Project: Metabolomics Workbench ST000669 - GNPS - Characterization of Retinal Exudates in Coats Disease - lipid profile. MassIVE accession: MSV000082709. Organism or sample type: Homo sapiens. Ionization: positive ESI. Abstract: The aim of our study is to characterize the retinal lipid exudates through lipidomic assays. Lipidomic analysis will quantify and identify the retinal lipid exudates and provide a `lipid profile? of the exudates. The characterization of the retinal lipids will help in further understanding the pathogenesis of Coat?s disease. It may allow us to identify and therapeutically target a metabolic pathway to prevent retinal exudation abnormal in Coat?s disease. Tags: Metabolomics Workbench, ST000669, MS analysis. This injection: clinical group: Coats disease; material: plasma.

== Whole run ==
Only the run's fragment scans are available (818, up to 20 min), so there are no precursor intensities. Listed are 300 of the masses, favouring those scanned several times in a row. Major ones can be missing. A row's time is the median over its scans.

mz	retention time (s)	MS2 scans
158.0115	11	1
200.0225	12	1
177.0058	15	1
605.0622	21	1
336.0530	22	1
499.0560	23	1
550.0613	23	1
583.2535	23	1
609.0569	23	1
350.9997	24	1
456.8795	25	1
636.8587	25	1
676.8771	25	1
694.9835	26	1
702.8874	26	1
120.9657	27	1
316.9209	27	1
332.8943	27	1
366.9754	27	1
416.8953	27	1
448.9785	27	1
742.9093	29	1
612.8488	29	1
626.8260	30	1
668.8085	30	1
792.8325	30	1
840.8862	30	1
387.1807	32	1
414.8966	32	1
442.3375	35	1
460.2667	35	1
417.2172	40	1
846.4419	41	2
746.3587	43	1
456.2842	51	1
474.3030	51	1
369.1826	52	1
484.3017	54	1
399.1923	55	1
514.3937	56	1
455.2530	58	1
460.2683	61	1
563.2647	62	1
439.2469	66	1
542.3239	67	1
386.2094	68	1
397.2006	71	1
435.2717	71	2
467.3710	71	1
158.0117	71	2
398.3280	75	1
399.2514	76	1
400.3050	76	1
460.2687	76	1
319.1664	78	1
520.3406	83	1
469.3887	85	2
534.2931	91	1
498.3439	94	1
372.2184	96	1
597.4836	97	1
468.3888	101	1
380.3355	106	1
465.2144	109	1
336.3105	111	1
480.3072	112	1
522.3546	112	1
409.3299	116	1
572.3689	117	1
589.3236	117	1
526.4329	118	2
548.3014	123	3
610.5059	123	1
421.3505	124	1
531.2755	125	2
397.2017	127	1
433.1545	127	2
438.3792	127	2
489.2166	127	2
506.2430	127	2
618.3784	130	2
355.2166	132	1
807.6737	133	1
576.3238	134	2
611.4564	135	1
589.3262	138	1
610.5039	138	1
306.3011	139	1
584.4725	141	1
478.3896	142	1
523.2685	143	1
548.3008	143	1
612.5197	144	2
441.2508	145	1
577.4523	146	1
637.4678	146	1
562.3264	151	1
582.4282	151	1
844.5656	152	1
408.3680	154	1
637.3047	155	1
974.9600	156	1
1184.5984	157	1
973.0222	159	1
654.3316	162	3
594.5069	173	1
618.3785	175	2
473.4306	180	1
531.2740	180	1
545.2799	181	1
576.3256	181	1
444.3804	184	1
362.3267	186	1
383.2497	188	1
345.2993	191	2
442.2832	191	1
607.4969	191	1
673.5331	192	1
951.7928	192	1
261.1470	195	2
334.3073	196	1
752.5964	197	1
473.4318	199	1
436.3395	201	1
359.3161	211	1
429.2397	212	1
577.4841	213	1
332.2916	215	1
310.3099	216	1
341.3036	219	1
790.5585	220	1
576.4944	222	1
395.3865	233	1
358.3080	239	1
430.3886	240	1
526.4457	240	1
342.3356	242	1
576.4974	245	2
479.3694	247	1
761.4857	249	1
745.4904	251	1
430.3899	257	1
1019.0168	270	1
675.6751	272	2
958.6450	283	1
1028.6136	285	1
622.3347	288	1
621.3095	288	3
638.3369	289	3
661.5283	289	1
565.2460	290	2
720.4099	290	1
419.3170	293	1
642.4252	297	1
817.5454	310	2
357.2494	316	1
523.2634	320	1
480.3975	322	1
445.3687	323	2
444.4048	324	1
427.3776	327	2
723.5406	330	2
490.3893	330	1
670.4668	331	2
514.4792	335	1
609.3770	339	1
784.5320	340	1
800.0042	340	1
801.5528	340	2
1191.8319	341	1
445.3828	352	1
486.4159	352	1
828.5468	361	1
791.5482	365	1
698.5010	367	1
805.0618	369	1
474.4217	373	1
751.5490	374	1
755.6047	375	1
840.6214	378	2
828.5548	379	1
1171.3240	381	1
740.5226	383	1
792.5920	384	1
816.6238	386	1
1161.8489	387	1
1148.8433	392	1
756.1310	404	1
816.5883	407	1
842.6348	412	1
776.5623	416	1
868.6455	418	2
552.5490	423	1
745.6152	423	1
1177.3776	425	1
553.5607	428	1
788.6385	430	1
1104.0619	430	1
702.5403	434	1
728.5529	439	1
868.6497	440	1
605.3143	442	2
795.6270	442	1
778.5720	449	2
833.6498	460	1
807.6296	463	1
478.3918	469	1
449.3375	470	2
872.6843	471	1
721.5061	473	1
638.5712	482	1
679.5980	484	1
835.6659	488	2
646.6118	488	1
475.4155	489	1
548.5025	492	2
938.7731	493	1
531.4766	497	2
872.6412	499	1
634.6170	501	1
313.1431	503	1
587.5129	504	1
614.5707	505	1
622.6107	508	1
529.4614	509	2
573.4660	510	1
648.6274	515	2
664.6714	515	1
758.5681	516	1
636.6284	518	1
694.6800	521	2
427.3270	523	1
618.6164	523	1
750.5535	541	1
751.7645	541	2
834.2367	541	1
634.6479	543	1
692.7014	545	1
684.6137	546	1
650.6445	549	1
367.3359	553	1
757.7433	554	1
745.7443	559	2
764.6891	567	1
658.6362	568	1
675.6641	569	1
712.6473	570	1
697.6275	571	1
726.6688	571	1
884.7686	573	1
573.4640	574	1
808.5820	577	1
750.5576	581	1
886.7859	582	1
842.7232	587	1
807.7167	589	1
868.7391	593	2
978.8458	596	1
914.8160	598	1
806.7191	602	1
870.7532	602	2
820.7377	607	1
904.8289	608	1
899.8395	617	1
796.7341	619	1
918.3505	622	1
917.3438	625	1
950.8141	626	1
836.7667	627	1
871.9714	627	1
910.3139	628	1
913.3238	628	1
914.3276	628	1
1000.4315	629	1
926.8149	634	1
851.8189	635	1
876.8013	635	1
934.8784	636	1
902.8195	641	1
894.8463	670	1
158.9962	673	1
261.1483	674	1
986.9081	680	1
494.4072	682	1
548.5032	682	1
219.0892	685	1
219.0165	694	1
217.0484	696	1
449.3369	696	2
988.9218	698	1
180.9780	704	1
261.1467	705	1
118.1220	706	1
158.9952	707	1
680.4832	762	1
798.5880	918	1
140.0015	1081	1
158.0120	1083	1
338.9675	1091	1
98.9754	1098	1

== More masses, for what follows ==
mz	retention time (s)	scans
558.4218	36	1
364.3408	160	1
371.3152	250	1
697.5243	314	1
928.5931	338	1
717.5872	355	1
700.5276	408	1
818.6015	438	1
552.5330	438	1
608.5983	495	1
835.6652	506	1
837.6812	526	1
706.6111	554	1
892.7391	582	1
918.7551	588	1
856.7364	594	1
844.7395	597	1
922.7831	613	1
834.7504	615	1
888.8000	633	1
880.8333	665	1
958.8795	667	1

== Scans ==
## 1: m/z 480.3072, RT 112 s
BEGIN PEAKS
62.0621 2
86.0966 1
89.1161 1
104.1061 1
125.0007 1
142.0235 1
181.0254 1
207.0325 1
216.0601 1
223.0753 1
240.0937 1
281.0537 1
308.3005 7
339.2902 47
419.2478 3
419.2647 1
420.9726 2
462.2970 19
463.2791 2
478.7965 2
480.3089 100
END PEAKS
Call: Level 3: LPE 18:1 | C23H46NO7P | [M+H]+. The chain is known only by its carbons and double bonds.
Peak formulas, by exact mass:
  339.2902 = C21H39O3+
  462.2970 = C23H45NO6P+
  480.3089 = C23H47NO7P+ precursor

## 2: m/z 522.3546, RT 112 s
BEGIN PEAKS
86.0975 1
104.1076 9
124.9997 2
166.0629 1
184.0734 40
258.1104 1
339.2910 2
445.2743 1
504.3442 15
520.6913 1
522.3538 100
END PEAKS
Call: lysophosphatidylcholine; LPC 18:1; C26H52NO7P; [M+H]+.
Peak formulas, by exact mass:
  104.1076 = C5H14NO+
  124.9997 = C2H6O4P+
  184.0734 = C5H15NO4P+
  339.2910 = C21H39O3+
  504.3442 = C26H51NO6P+
  522.3538 = C26H53NO7P+ precursor

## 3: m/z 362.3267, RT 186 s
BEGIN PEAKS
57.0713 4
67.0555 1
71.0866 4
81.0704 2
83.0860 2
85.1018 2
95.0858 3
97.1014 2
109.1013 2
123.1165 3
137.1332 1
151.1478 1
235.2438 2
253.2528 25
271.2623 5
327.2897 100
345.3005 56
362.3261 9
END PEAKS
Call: Probably MG 17:0, C20H40O4, as [M+NH4]+.
Peak formulas, by exact mass:
  253.2528 = C17H33O+
  271.2623 = C17H35O2+
  327.2897 = C20H39O3+
  345.3005 = C20H41O4+
  362.3261 = C20H44NO4+ precursor

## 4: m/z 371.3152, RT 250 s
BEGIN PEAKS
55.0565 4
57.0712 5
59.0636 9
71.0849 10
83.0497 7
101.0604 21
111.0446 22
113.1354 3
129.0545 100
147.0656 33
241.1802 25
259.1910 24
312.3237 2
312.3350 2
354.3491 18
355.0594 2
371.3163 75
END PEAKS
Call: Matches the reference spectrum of Di(2-ethylhexyl) adipate. Formula C22H42O4, ion [M+H]+, structure CCCCC(CC)COC(=O)CCCCC(=O)OCC(CC)CCCC. Compound class: Lipids and lipid-like molecules / Fatty Acyls.
Peak formulas, by exact mass:
  57.0712 = C4H9+
  71.0849 = C5H11+
  83.0497 = C5H7O+
  101.0604 = C5H9O2+
  111.0446 = C6H7O2+
  129.0545 = C6H9O3+
  147.0656 = C6H11O4+
  241.1802 = C14H25O3+
  259.1910 = C14H27O4+
  371.3163 = C22H43O4+ precursor

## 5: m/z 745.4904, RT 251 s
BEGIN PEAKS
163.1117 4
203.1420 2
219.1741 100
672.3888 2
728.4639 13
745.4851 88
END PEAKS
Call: [M+NH4]+ of C44H61N3O6; best candidate, uncertain: CC(C)(C)c1cc(Cn2c(=O)n(Cc3cc(C(C)(C)C)c(O)c(C(C)(C)C)c3)c(=O)n(Cc3cc(C(C)(C)C)c(O)c(C(C)(C)C)c3)c2=O)ccc1O. Class: Benzene and substituted derivatives.
Candidates for C44H61N3O6 [M+NH4]+, with the chance of each:
  CC(C)(C)c1cc(Cn2c(=O)n(Cc3cc(C(C)(C)C)c(O)c(C(C)(C)C)c3)c(=O)n(Cc3cc(C(C)(C)C)c(O)c(C(C)(C)C)c3)c2=O)ccc1O, p=67%
  not listed, p=33%
Peak formulas, by exact mass:
  219.1741 = C15H23O+
  728.4639 = C44H62N3O6+
  745.4851 = C44H65N4O6+ precursor

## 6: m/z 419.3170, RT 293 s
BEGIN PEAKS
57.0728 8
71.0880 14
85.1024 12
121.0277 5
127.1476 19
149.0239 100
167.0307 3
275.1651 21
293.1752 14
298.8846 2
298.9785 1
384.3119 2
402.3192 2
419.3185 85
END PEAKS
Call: [M+H]+ of C26H42O4; probably Diisononyl phthalate, CC(C)CCCCCCOC(=O)c1ccccc1C(=O)OCCCCCCC(C)C or a near isomer. Class: Benzene and substituted derivatives.
Peak formulas, by exact mass:
  85.1024 = C6H13+
  121.0277 = C7H5O2+
  127.1476 = C9H19+
  149.0239 = C8H5O3+
  275.1651 = C17H23O3+
  293.1752 = C17H25O4+
  419.3185 = C26H43O4+ precursor

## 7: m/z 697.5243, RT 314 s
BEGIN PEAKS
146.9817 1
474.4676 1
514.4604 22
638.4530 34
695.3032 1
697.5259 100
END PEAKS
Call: Lipid SM 32:1;O2 (C37H75N2O6P, [M+Na]+); chains and positions are not fixed.
Peak formulas, by exact mass:
  638.4530 = C34H66NNaO6P+
  697.5259 = C37H75N2NaO6P+ precursor

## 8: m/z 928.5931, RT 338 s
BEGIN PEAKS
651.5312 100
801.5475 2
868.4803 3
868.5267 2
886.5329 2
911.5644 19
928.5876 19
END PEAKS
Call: Lipid: PI 40:6 (C49H83O13P, [M+NH4]+).
Peak formulas, by exact mass:
  911.5644 = C49H84O13P+
  928.5876 = C49H87NO13P+ precursor

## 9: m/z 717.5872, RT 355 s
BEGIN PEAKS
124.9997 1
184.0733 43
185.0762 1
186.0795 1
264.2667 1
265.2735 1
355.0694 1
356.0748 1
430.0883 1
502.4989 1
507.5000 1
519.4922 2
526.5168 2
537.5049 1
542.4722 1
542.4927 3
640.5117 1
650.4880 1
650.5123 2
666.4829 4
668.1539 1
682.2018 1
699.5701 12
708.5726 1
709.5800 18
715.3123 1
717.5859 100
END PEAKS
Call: sphingomyelin; SM 35:1;O2; C40H81N2O6P; [M+H]+. Sum composition; the individual chains are not resolved.
Peak formulas, by exact mass:
  184.0733 = C5H15NO4P+
  717.5859 = C40H82N2O6P+ precursor

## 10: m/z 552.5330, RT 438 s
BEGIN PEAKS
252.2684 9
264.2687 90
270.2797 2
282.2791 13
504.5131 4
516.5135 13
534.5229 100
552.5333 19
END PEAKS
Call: Lipid: Cer 18:1;O2/17:0 (C35H69NO3, [M+H]+).
Peak formulas, by exact mass:
  252.2684 = C17H34N+
  264.2687 = C18H34N+
  282.2791 = C18H36NO+
  516.5135 = C35H66NO+
  534.5229 = C35H68NO2+
  552.5333 = C35H70NO3+ precursor

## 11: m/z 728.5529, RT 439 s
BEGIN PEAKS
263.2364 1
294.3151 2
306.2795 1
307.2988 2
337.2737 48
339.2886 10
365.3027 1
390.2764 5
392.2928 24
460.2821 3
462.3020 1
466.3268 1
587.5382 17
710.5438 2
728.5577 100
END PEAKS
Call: Tentatively the lipid PE O-36:3 (C41H78NO7P, [M+H]+).
Peak formulas, by exact mass:
  307.2988 = C21H39O+
  337.2737 = C21H37O3+
  339.2886 = C21H39O3+
  460.2821 = C23H43NO6P+
  587.5382 = C39H71O3+
  728.5577 = C41H79NO7P+ precursor

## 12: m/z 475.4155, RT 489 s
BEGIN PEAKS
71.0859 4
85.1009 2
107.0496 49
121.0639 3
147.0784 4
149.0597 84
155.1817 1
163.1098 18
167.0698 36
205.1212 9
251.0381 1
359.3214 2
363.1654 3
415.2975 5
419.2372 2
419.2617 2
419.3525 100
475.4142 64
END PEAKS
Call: Tentatively octadecyl 3-(3-tert-butyl-4-hydroxyphenyl)propanoate, CCCCCCCCCCCCCCCCCCOC(=O)CCc1ccc(O)c(C(C)(C)C)c1 or a related isomer (C31H54O3, [M+H]+). Class: Fatty Acyls.
Peak formulas, by exact mass:
  107.0496 = C7H7O+
  149.0597 = C9H9O2+
  167.0698 = C9H11O3+
  205.1212 = C13H17O2+
  419.3525 = C27H47O3+
  475.4142 = C31H55O3+ precursor

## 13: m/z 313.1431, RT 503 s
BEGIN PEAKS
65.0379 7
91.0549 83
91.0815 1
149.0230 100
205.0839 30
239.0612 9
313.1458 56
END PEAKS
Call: [M+H]+ of C19H20O4; probably Benzyl butyl phthalate, CCCCOC(=O)c1ccccc1C(=O)OCc1ccccc1 or a near isomer. Class: Benzene and substituted derivatives.
Candidates for C19H20O4 [M+H]+, with the chance of each:
  Benzyl butyl phthalate, CCCCOC(=O)c1ccccc1C(=O)OCc1ccccc1, p=45%
  not listed, p=55%
Peak formulas, by exact mass:
  65.0379 = C5H5+
  91.0549 = C7H7+
  149.0230 = C8H5O3+
  313.1458 = C19H21O4+ precursor

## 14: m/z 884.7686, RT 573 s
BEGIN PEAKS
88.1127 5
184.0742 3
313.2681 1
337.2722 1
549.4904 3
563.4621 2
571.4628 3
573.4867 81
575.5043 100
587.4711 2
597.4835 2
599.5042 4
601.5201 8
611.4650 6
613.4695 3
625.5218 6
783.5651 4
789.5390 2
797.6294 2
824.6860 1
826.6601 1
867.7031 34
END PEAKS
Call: Level 3: TG 53:5 | C56H98O6 | [M+NH4]+.
Peak formulas, by exact mass:
  88.1127 = C5H14N+
  573.4867 = C37H65O4+
  575.5043 = C37H67O4+
  599.5042 = C39H67O4+
  601.5201 = C39H69O4+
  625.5218 = C41H69O4+

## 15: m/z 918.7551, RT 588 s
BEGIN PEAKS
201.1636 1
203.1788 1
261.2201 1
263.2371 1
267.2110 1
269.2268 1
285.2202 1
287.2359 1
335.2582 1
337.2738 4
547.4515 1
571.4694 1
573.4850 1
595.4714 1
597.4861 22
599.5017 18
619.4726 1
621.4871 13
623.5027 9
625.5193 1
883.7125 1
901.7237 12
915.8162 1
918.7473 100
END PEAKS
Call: [M+NH4]+ of TG 56:9, C59H96O6 (rule-based lipid annotation). Sum composition; the individual chains are not resolved.
Peak formulas, by exact mass:
  203.1788 = C15H23+
  269.2268 = C20H29+
  285.2202 = C20H29O+
  287.2359 = C20H31O+
  335.2582 = C21H35O3+
  337.2738 = C21H37O3+
  597.4861 = C39H65O4+
  599.5017 = C39H67O4+
  619.4726 = C41H63O4+
  621.4871 = C41H65O4+
  623.5027 = C41H67O4+
  625.5193 = C41H69O4+
  883.7125 = C59H95O5+
  901.7237 = C59H97O6+
  918.7473 = C59H100NO6+ precursor

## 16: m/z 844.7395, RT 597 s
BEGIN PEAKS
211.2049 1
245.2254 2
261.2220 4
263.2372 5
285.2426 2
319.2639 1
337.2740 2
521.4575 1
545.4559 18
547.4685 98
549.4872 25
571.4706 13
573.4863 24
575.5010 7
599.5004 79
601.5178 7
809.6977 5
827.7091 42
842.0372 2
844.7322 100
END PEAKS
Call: triacylglycerol; TG 50:4; C53H94O6; [M+NH4]+.
Peak formulas, by exact mass:
  263.2372 = C18H31O+
  545.4559 = C35H61O4+
  547.4685 = C35H63O4+
  549.4872 = C35H65O4+
  571.4706 = C37H63O4+
  573.4863 = C37H65O4+
  575.5010 = C37H67O4+
  599.5004 = C39H67O4+
  601.5178 = C39H69O4+
  809.6977 = C53H93O5+
  827.7091 = C53H95O6+
  844.7322 = C53H98NO6+ precursor

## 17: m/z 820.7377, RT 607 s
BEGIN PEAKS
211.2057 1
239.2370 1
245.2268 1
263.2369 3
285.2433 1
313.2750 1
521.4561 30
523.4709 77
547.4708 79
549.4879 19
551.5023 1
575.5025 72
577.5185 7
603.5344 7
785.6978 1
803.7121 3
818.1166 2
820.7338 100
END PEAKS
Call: Level 3: TG 48:2 | C51H94O6 | [M+NH4]+.
Peak formulas, by exact mass:
  521.4561 = C33H61O4+
  523.4709 = C33H63O4+
  547.4708 = C35H63O4+
  549.4879 = C35H65O4+
  575.5025 = C37H67O4+
  577.5185 = C37H69O4+
  603.5344 = C39H71O4+
  803.7121 = C51H95O6+
  820.7338 = C51H98NO6+ precursor

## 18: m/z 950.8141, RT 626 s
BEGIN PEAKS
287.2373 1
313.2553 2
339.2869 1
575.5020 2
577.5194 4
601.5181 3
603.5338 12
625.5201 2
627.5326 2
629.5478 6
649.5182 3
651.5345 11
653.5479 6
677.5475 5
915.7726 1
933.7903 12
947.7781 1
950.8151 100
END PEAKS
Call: Level 3: TG 58:7 | C61H104O6 | [M+NH4]+. Sum composition; the individual chains are not resolved.
Peak formulas, by exact mass:
  287.2373 = C20H31O+
  313.2553 = C22H33O+
  339.2869 = C21H39O3+
  575.5020 = C37H67O4+
  577.5194 = C37H69O4+
  601.5181 = C39H69O4+
  603.5338 = C39H71O4+
  625.5201 = C41H69O4+
  627.5326 = C41H71O4+
  629.5478 = C41H73O4+
  649.5182 = C43H69O4+
  651.5345 = C43H71O4+
  653.5479 = C43H73O4+
  677.5475 = C45H73O4+
  915.7726 = C61H103O5+
  933.7903 = C61H105O6+
  950.8151 = C61H108NO6+ precursor

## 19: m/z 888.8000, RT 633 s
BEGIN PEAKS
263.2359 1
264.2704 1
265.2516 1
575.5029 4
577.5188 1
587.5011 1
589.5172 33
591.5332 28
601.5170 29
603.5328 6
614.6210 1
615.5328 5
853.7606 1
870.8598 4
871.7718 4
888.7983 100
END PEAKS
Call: triacylglycerol; TG 53:3; C56H102O6; [M+NH4]+.
Peak formulas, by exact mass:
  575.5029 = C37H67O4+
  577.5188 = C37H69O4+
  589.5172 = C38H69O4+
  591.5332 = C38H71O4+
  601.5170 = C39H69O4+
  603.5328 = C39H71O4+
  615.5328 = C40H71O4+
  871.7718 = C56H103O6+
  888.7983 = C56H106NO6+ precursor

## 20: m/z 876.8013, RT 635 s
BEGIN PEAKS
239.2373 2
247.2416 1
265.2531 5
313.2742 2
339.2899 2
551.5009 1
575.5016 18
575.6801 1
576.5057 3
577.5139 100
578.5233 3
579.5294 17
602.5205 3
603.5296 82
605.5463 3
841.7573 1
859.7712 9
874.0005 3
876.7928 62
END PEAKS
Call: Lipid: TG 52:2 (C55H102O6, [M+NH4]+).
Peak formulas, by exact mass:
  265.2531 = C18H33O+
  575.5016 = C37H67O4+
  859.7712 = C55H103O6+
  876.7928 = C55H106NO6+ precursor

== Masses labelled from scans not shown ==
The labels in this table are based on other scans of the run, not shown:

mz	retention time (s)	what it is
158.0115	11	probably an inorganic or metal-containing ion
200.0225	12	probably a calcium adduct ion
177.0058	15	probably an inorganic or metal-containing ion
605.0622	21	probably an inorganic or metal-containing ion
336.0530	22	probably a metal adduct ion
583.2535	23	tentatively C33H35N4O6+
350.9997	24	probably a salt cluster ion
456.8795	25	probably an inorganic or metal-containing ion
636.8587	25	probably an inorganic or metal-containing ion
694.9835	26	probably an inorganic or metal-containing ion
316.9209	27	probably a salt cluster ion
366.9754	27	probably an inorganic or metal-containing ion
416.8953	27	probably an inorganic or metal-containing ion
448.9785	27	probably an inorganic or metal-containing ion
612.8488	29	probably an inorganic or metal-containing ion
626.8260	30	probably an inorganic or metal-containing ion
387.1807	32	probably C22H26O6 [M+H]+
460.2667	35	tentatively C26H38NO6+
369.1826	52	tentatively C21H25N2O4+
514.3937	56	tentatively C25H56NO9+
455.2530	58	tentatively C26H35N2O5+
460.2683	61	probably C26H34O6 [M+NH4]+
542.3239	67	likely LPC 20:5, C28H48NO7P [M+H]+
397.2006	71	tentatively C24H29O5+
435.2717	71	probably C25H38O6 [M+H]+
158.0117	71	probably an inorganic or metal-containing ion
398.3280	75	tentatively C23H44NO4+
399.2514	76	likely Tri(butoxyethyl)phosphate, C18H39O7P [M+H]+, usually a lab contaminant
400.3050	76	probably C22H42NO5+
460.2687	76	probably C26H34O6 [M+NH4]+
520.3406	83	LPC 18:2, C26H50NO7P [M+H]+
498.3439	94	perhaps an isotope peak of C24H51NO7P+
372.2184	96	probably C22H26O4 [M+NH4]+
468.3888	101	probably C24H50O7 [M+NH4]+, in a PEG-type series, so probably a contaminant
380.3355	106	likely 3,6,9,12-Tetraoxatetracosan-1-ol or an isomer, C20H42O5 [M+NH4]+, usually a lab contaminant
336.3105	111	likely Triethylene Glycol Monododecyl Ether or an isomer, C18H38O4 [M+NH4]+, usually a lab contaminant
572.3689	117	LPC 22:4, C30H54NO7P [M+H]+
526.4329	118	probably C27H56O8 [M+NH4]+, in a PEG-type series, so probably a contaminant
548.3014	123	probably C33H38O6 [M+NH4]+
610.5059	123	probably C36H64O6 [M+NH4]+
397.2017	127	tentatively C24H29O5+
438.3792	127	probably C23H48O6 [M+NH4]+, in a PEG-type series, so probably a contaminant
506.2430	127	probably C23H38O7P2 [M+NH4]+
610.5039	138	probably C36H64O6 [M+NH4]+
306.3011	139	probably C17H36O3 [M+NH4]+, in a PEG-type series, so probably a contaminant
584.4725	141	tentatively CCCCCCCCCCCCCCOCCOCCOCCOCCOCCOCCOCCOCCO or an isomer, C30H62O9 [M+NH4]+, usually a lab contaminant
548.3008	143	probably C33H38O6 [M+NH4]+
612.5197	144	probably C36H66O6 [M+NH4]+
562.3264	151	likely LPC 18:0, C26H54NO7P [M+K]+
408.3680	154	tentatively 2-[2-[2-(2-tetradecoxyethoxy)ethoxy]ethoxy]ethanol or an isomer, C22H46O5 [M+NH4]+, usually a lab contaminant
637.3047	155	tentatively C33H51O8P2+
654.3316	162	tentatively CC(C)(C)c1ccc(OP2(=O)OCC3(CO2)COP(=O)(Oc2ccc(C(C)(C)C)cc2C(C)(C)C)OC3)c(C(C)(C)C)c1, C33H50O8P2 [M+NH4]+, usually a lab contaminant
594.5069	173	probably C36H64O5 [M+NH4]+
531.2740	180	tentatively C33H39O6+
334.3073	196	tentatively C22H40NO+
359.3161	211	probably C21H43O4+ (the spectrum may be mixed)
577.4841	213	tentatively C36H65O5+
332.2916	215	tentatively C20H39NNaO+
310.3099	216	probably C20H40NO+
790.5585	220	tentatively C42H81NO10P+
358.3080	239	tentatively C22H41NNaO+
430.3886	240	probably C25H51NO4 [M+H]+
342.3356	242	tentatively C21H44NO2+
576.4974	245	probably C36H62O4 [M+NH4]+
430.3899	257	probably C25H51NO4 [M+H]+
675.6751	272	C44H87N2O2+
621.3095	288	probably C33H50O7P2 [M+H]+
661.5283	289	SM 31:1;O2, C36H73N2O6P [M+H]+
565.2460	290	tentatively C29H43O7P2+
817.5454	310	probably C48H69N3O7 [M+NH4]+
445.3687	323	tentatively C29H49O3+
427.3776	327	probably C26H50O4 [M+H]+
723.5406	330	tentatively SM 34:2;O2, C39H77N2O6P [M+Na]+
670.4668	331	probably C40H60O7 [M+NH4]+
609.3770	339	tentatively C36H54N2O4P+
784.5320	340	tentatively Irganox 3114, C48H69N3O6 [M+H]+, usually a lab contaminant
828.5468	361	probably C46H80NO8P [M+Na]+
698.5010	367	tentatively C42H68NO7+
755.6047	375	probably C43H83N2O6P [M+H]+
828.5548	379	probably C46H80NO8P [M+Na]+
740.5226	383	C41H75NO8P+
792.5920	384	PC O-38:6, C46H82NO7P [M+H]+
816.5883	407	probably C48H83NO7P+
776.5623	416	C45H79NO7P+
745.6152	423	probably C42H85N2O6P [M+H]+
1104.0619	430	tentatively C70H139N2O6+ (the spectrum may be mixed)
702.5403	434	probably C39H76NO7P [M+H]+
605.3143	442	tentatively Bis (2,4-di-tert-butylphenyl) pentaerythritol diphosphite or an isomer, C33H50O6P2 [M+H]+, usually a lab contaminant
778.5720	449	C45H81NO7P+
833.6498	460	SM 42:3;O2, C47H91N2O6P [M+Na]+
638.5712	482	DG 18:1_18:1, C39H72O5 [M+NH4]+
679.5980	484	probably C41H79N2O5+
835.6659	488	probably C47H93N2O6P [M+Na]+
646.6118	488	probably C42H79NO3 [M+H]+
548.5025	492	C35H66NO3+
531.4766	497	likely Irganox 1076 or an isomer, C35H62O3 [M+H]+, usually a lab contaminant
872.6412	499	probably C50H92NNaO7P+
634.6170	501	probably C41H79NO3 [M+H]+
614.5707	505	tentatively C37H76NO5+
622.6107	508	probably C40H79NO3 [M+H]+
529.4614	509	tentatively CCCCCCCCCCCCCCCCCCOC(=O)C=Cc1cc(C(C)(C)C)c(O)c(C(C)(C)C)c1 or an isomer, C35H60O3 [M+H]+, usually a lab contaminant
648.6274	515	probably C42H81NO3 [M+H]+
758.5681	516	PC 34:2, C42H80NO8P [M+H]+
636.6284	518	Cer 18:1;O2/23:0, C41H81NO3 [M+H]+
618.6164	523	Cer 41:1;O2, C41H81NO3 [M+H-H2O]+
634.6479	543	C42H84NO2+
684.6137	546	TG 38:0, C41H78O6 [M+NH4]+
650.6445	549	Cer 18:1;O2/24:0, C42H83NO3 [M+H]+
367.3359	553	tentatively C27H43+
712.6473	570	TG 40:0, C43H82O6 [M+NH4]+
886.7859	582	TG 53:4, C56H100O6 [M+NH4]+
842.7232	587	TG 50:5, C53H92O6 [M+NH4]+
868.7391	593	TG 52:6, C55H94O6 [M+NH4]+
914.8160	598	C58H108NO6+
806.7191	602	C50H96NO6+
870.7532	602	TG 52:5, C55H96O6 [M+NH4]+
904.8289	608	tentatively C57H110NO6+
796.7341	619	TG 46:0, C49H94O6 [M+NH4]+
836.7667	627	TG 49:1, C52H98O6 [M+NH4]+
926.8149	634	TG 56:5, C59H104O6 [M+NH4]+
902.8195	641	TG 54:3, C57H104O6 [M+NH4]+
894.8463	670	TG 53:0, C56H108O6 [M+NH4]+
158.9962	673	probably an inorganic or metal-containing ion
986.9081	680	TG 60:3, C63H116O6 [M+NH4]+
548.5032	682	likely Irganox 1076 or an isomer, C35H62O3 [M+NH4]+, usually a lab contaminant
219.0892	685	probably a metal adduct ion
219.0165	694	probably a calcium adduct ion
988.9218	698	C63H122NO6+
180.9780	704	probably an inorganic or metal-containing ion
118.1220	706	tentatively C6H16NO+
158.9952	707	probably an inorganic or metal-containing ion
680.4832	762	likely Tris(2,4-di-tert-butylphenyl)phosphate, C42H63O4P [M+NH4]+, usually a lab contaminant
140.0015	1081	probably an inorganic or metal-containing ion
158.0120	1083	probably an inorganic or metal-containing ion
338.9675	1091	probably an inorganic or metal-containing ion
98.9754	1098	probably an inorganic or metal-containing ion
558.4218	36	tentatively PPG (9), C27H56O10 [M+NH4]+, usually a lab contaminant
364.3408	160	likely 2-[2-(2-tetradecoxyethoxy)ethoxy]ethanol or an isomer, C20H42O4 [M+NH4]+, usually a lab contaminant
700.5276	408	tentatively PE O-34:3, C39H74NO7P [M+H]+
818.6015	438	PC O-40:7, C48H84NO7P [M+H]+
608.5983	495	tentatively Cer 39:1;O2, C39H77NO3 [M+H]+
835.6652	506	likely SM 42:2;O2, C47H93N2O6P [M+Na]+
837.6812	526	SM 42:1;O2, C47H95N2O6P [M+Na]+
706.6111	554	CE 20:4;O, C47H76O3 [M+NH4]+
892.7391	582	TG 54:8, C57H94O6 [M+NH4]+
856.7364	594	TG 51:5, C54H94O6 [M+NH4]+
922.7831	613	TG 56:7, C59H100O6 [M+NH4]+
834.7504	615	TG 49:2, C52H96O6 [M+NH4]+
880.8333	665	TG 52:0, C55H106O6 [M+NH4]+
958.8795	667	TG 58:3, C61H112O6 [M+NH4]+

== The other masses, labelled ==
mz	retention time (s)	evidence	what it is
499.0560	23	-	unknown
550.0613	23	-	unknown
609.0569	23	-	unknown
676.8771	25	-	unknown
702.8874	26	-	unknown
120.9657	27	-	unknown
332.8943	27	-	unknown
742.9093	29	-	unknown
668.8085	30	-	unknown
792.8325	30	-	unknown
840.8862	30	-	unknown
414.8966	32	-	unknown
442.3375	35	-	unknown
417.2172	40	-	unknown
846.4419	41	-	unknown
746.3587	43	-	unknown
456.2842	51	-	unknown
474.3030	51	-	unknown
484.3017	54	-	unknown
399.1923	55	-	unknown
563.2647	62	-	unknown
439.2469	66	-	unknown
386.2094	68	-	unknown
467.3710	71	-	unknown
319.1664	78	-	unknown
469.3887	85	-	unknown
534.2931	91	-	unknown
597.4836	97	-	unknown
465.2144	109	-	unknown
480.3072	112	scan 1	LPE 18:1, C23H46NO7P [M+H]+
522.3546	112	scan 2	LPC 18:1, C26H52NO7P [M+H]+
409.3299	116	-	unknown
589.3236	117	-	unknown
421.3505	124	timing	probably [M+H]+ of the molecule that gives 438.3792 (C23H48O6), in a PEG-type series, so probably a contaminant
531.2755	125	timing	probably [M+H]+ of the molecule that gives 548.3014 (C33H38O6)
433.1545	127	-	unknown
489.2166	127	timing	probably [M+H]+ of the molecule that gives 506.2430 (C23H38O7P2)
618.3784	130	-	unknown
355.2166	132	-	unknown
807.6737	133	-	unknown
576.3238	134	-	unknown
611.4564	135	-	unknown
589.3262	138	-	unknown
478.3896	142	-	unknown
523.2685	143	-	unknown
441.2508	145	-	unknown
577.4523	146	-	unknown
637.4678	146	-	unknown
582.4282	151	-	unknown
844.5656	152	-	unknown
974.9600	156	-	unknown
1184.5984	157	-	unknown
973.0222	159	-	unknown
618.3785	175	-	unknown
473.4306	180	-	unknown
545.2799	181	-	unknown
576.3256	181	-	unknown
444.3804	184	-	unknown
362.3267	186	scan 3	likely MG 17:0, C20H40O4 [M+NH4]+
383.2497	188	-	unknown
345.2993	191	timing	probably [M+H]+ of the molecule that gives 362.3267 (likely MG 17:0)
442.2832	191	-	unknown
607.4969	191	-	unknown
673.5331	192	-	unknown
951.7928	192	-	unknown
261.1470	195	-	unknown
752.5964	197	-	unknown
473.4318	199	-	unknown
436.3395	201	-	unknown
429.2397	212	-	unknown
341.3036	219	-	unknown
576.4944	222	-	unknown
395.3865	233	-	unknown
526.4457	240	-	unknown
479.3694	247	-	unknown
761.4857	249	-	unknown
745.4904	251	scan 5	tentatively CC(C)(C)c1cc(Cn2c(=O)n(Cc3cc(C(C)(C)C)c(O)c(C(C)(C)C)c3)c(=O)n(Cc3cc(C(C)(C)C)c(O)c(C(C)(C)C)c3)c2=O)ccc1O, C44H61N3O6 [M+NH4]+, usually a lab contaminant
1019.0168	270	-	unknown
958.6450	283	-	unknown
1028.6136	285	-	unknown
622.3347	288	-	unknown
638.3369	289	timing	probably [M+NH4]+ of the molecule that gives 621.3095 (C33H50O7P2)
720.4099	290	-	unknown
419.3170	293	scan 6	likely Diisononyl phthalate or an isomer, C26H42O4 [M+H]+, usually a lab contaminant
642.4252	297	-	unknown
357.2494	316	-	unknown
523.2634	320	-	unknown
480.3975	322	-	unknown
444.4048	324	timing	probably [M+NH4]+ of the molecule that gives 427.3776 (C26H50O4)
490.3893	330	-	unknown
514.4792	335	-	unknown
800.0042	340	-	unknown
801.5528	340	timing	probably [M+NH4]+ of the molecule that gives 784.5320 (tentatively Irganox 3114), usually a lab contaminant
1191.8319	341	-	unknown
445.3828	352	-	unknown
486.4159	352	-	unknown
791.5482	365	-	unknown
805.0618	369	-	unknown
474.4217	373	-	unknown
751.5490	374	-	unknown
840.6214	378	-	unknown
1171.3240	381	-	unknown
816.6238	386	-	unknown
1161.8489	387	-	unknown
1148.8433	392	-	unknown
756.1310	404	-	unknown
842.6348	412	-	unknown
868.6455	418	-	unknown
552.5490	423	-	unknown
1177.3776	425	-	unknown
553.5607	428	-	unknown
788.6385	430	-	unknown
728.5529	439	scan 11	tentatively PE O-36:3, C41H78NO7P [M+H]+
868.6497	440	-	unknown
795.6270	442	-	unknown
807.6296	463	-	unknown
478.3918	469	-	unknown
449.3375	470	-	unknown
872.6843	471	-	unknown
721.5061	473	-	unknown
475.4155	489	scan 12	tentatively octadecyl 3-(3-tert-butyl-4-hydroxyphenyl)propanoate or an isomer, C31H54O3 [M+H]+, usually a lab contaminant
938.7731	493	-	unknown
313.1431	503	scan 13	likely Benzyl butyl phthalate or an isomer, C19H20O4 [M+H]+, usually a lab contaminant
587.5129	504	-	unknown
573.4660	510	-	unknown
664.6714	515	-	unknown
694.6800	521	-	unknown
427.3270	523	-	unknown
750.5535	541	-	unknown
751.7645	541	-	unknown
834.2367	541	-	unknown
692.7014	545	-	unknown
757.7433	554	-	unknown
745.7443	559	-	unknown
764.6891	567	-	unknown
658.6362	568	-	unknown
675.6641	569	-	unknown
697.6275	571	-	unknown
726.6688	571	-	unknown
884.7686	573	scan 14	TG 53:5, C56H98O6 [M+NH4]+
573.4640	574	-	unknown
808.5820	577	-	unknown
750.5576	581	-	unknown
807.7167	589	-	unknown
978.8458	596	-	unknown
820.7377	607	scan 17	TG 48:2, C51H94O6 [M+NH4]+
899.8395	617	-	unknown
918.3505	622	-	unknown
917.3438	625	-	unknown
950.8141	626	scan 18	TG 58:7, C61H104O6 [M+NH4]+
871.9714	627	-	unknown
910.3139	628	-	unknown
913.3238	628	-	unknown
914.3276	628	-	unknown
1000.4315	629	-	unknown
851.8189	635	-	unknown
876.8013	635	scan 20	TG 52:2, C55H102O6 [M+NH4]+
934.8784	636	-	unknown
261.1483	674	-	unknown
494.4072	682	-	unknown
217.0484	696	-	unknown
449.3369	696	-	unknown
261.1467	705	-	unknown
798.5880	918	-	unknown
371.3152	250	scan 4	putatively Di(2-ethylhexyl) adipate, C22H42O4 [M+H]+, usually a lab contaminant
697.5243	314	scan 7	SM 32:1;O2, C37H75N2O6P [M+Na]+
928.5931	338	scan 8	PI 40:6, C49H83O13P [M+NH4]+
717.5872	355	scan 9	SM 35:1;O2, C40H81N2O6P [M+H]+
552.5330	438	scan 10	Cer 18:1;O2/17:0, C35H69NO3 [M+H]+
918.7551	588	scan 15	TG 56:9, C59H96O6 [M+NH4]+
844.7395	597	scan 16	TG 50:4, C53H94O6 [M+NH4]+
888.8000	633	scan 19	TG 53:3, C56H102O6 [M+NH4]+

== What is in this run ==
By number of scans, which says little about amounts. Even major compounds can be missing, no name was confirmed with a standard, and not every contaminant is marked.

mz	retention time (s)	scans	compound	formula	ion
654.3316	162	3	tentatively CC(C)(C)c1ccc(OP2(=O)OCC3(CO2)COP(=O)(Oc2ccc(C(C)(C)C)cc2C(C)(C)C)OC3)c(C(C)(C)C)c1, usually a lab contaminant	C33H50O8P2	[M+NH4]+
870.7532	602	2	TG 52:5	C55H96O6	[M+NH4]+
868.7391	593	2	TG 52:6	C55H94O6	[M+NH4]+
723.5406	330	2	tentatively SM 34:2;O2	C39H77N2O6P	[M+Na]+
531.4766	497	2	likely Irganox 1076 or an isomer, usually a lab contaminant	C35H62O3	[M+H]+
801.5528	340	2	tentatively Irganox 3114, usually a lab contaminant	C48H69N3O6	probably [M+NH4]+
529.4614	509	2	tentatively CCCCCCCCCCCCCCCCCCOC(=O)C=Cc1cc(C(C)(C)C)c(O)c(C(C)(C)C)c1 or an isomer, usually a lab contaminant	C35H60O3	[M+H]+
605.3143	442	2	tentatively Bis (2,4-di-tert-butylphenyl) pentaerythritol diphosphite or an isomer, usually a lab contaminant	C33H50O6P2	[M+H]+
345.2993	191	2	likely MG 17:0	C20H40O4	probably [M+H]+
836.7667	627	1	TG 49:1	C52H98O6	[M+NH4]+
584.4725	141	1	tentatively CCCCCCCCCCCCCCOCCOCCOCCOCCOCCOCCOCCOCCO or an isomer, usually a lab contaminant	C30H62O9	[M+NH4]+
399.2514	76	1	likely Tri(butoxyethyl)phosphate, usually a lab contaminant	C18H39O7P	[M+H]+
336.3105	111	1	likely Triethylene Glycol Monododecyl Ether or an isomer, usually a lab contaminant	C18H38O4	[M+NH4]+
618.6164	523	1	Cer 41:1;O2	C41H81NO3	[M+H-H2O]+
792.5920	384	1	PC O-38:6	C46H82NO7P	[M+H]+
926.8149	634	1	TG 56:5	C59H104O6	[M+NH4]+
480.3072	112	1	LPE 18:1	C23H46NO7P	[M+H]+
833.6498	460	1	SM 42:3;O2	C47H91N2O6P	[M+Na]+
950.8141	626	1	TG 58:7	C61H104O6	[M+NH4]+
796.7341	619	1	TG 46:0	C49H94O6	[M+NH4]+
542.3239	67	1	likely LPC 20:5	C28H48NO7P	[M+H]+
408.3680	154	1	tentatively 2-[2-[2-(2-tetradecoxyethoxy)ethoxy]ethoxy]ethanol or an isomer, usually a lab contaminant	C22H46O5	[M+NH4]+
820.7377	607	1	TG 48:2	C51H94O6	[M+NH4]+
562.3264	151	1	likely LPC 18:0	C26H54NO7P	[M+K]+
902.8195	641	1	TG 54:3	C57H104O6	[M+NH4]+
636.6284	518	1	Cer 18:1;O2/23:0	C41H81NO3	[M+H]+
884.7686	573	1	TG 53:5	C56H98O6	[M+NH4]+
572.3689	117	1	LPC 22:4	C30H54NO7P	[M+H]+
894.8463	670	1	TG 53:0	C56H108O6	[M+NH4]+
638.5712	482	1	DG 18:1_18:1	C39H72O5	[M+NH4]+
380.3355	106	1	likely 3,6,9,12-Tetraoxatetracosan-1-ol or an isomer, usually a lab contaminant	C20H42O5	[M+NH4]+
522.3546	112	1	LPC 18:1	C26H52NO7P	[M+H]+
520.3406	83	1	LPC 18:2	C26H50NO7P	[M+H]+
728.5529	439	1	tentatively PE O-36:3	C41H78NO7P	[M+H]+
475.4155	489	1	tentatively octadecyl 3-(3-tert-butyl-4-hydroxyphenyl)propanoate or an isomer, usually a lab contaminant	C31H54O3	[M+H]+
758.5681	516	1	PC 34:2	C42H80NO8P	[M+H]+
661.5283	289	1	SM 31:1;O2	C36H73N2O6P	[M+H]+
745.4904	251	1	tentatively CC(C)(C)c1cc(Cn2c(=O)n(Cc3cc(C(C)(C)C)c(O)c(C(C)(C)C)c3)c(=O)n(Cc3cc(C(C)(C)C)c(O)c(C(C)(C)C)c3)c2=O)ccc1O, usually a lab contaminant	C44H61N3O6	[M+NH4]+
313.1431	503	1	likely Benzyl butyl phthalate or an isomer, usually a lab contaminant	C19H20O4	[M+H]+
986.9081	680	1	TG 60:3	C63H116O6	[M+NH4]+
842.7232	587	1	TG 50:5	C53H92O6	[M+NH4]+
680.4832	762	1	likely Tris(2,4-di-tert-butylphenyl)phosphate, usually a lab contaminant	C42H63O4P	[M+NH4]+
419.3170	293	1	likely Diisononyl phthalate or an isomer, usually a lab contaminant	C26H42O4	[M+H]+
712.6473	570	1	TG 40:0	C43H82O6	[M+NH4]+
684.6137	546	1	TG 38:0	C41H78O6	[M+NH4]+
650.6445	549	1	Cer 18:1;O2/24:0	C42H83NO3	[M+H]+
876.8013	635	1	TG 52:2	C55H102O6	[M+NH4]+
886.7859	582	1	TG 53:4	C56H100O6	[M+NH4]+
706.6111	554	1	CE 20:4;O	C47H76O3	[M+NH4]+
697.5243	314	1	SM 32:1;O2	C37H75N2O6P	[M+Na]+
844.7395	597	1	TG 50:4	C53H94O6	[M+NH4]+
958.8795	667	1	TG 58:3	C61H112O6	[M+NH4]+
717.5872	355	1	SM 35:1;O2	C40H81N2O6P	[M+H]+
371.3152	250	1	putatively Di(2-ethylhexyl) adipate, usually a lab contaminant	C22H42O4	[M+H]+
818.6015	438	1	PC O-40:7	C48H84NO7P	[M+H]+
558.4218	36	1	tentatively PPG (9), usually a lab contaminant	C27H56O10	[M+NH4]+
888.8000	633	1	TG 53:3	C56H102O6	[M+NH4]+
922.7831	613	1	TG 56:7	C59H100O6	[M+NH4]+
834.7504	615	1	TG 49:2	C52H96O6	[M+NH4]+
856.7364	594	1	TG 51:5	C54H94O6	[M+NH4]+
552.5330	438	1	Cer 18:1;O2/17:0	C35H69NO3	[M+H]+
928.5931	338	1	PI 40:6	C49H83O13P	[M+NH4]+
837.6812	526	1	SM 42:1;O2	C47H95N2O6P	[M+Na]+
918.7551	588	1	TG 56:9	C59H96O6	[M+NH4]+
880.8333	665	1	TG 52:0	C55H106O6	[M+NH4]+
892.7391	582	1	TG 54:8	C57H94O6	[M+NH4]+
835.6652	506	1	likely SM 42:2;O2	C47H93N2O6P	[M+Na]+
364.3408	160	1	likely 2-[2-(2-tetradecoxyethoxy)ethoxy]ethanol or an isomer, usually a lab contaminant	C20H42O4	[M+NH4]+
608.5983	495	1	tentatively Cer 39:1;O2	C39H77NO3	[M+H]+
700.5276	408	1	tentatively PE O-34:3	C39H74NO7P	[M+H]+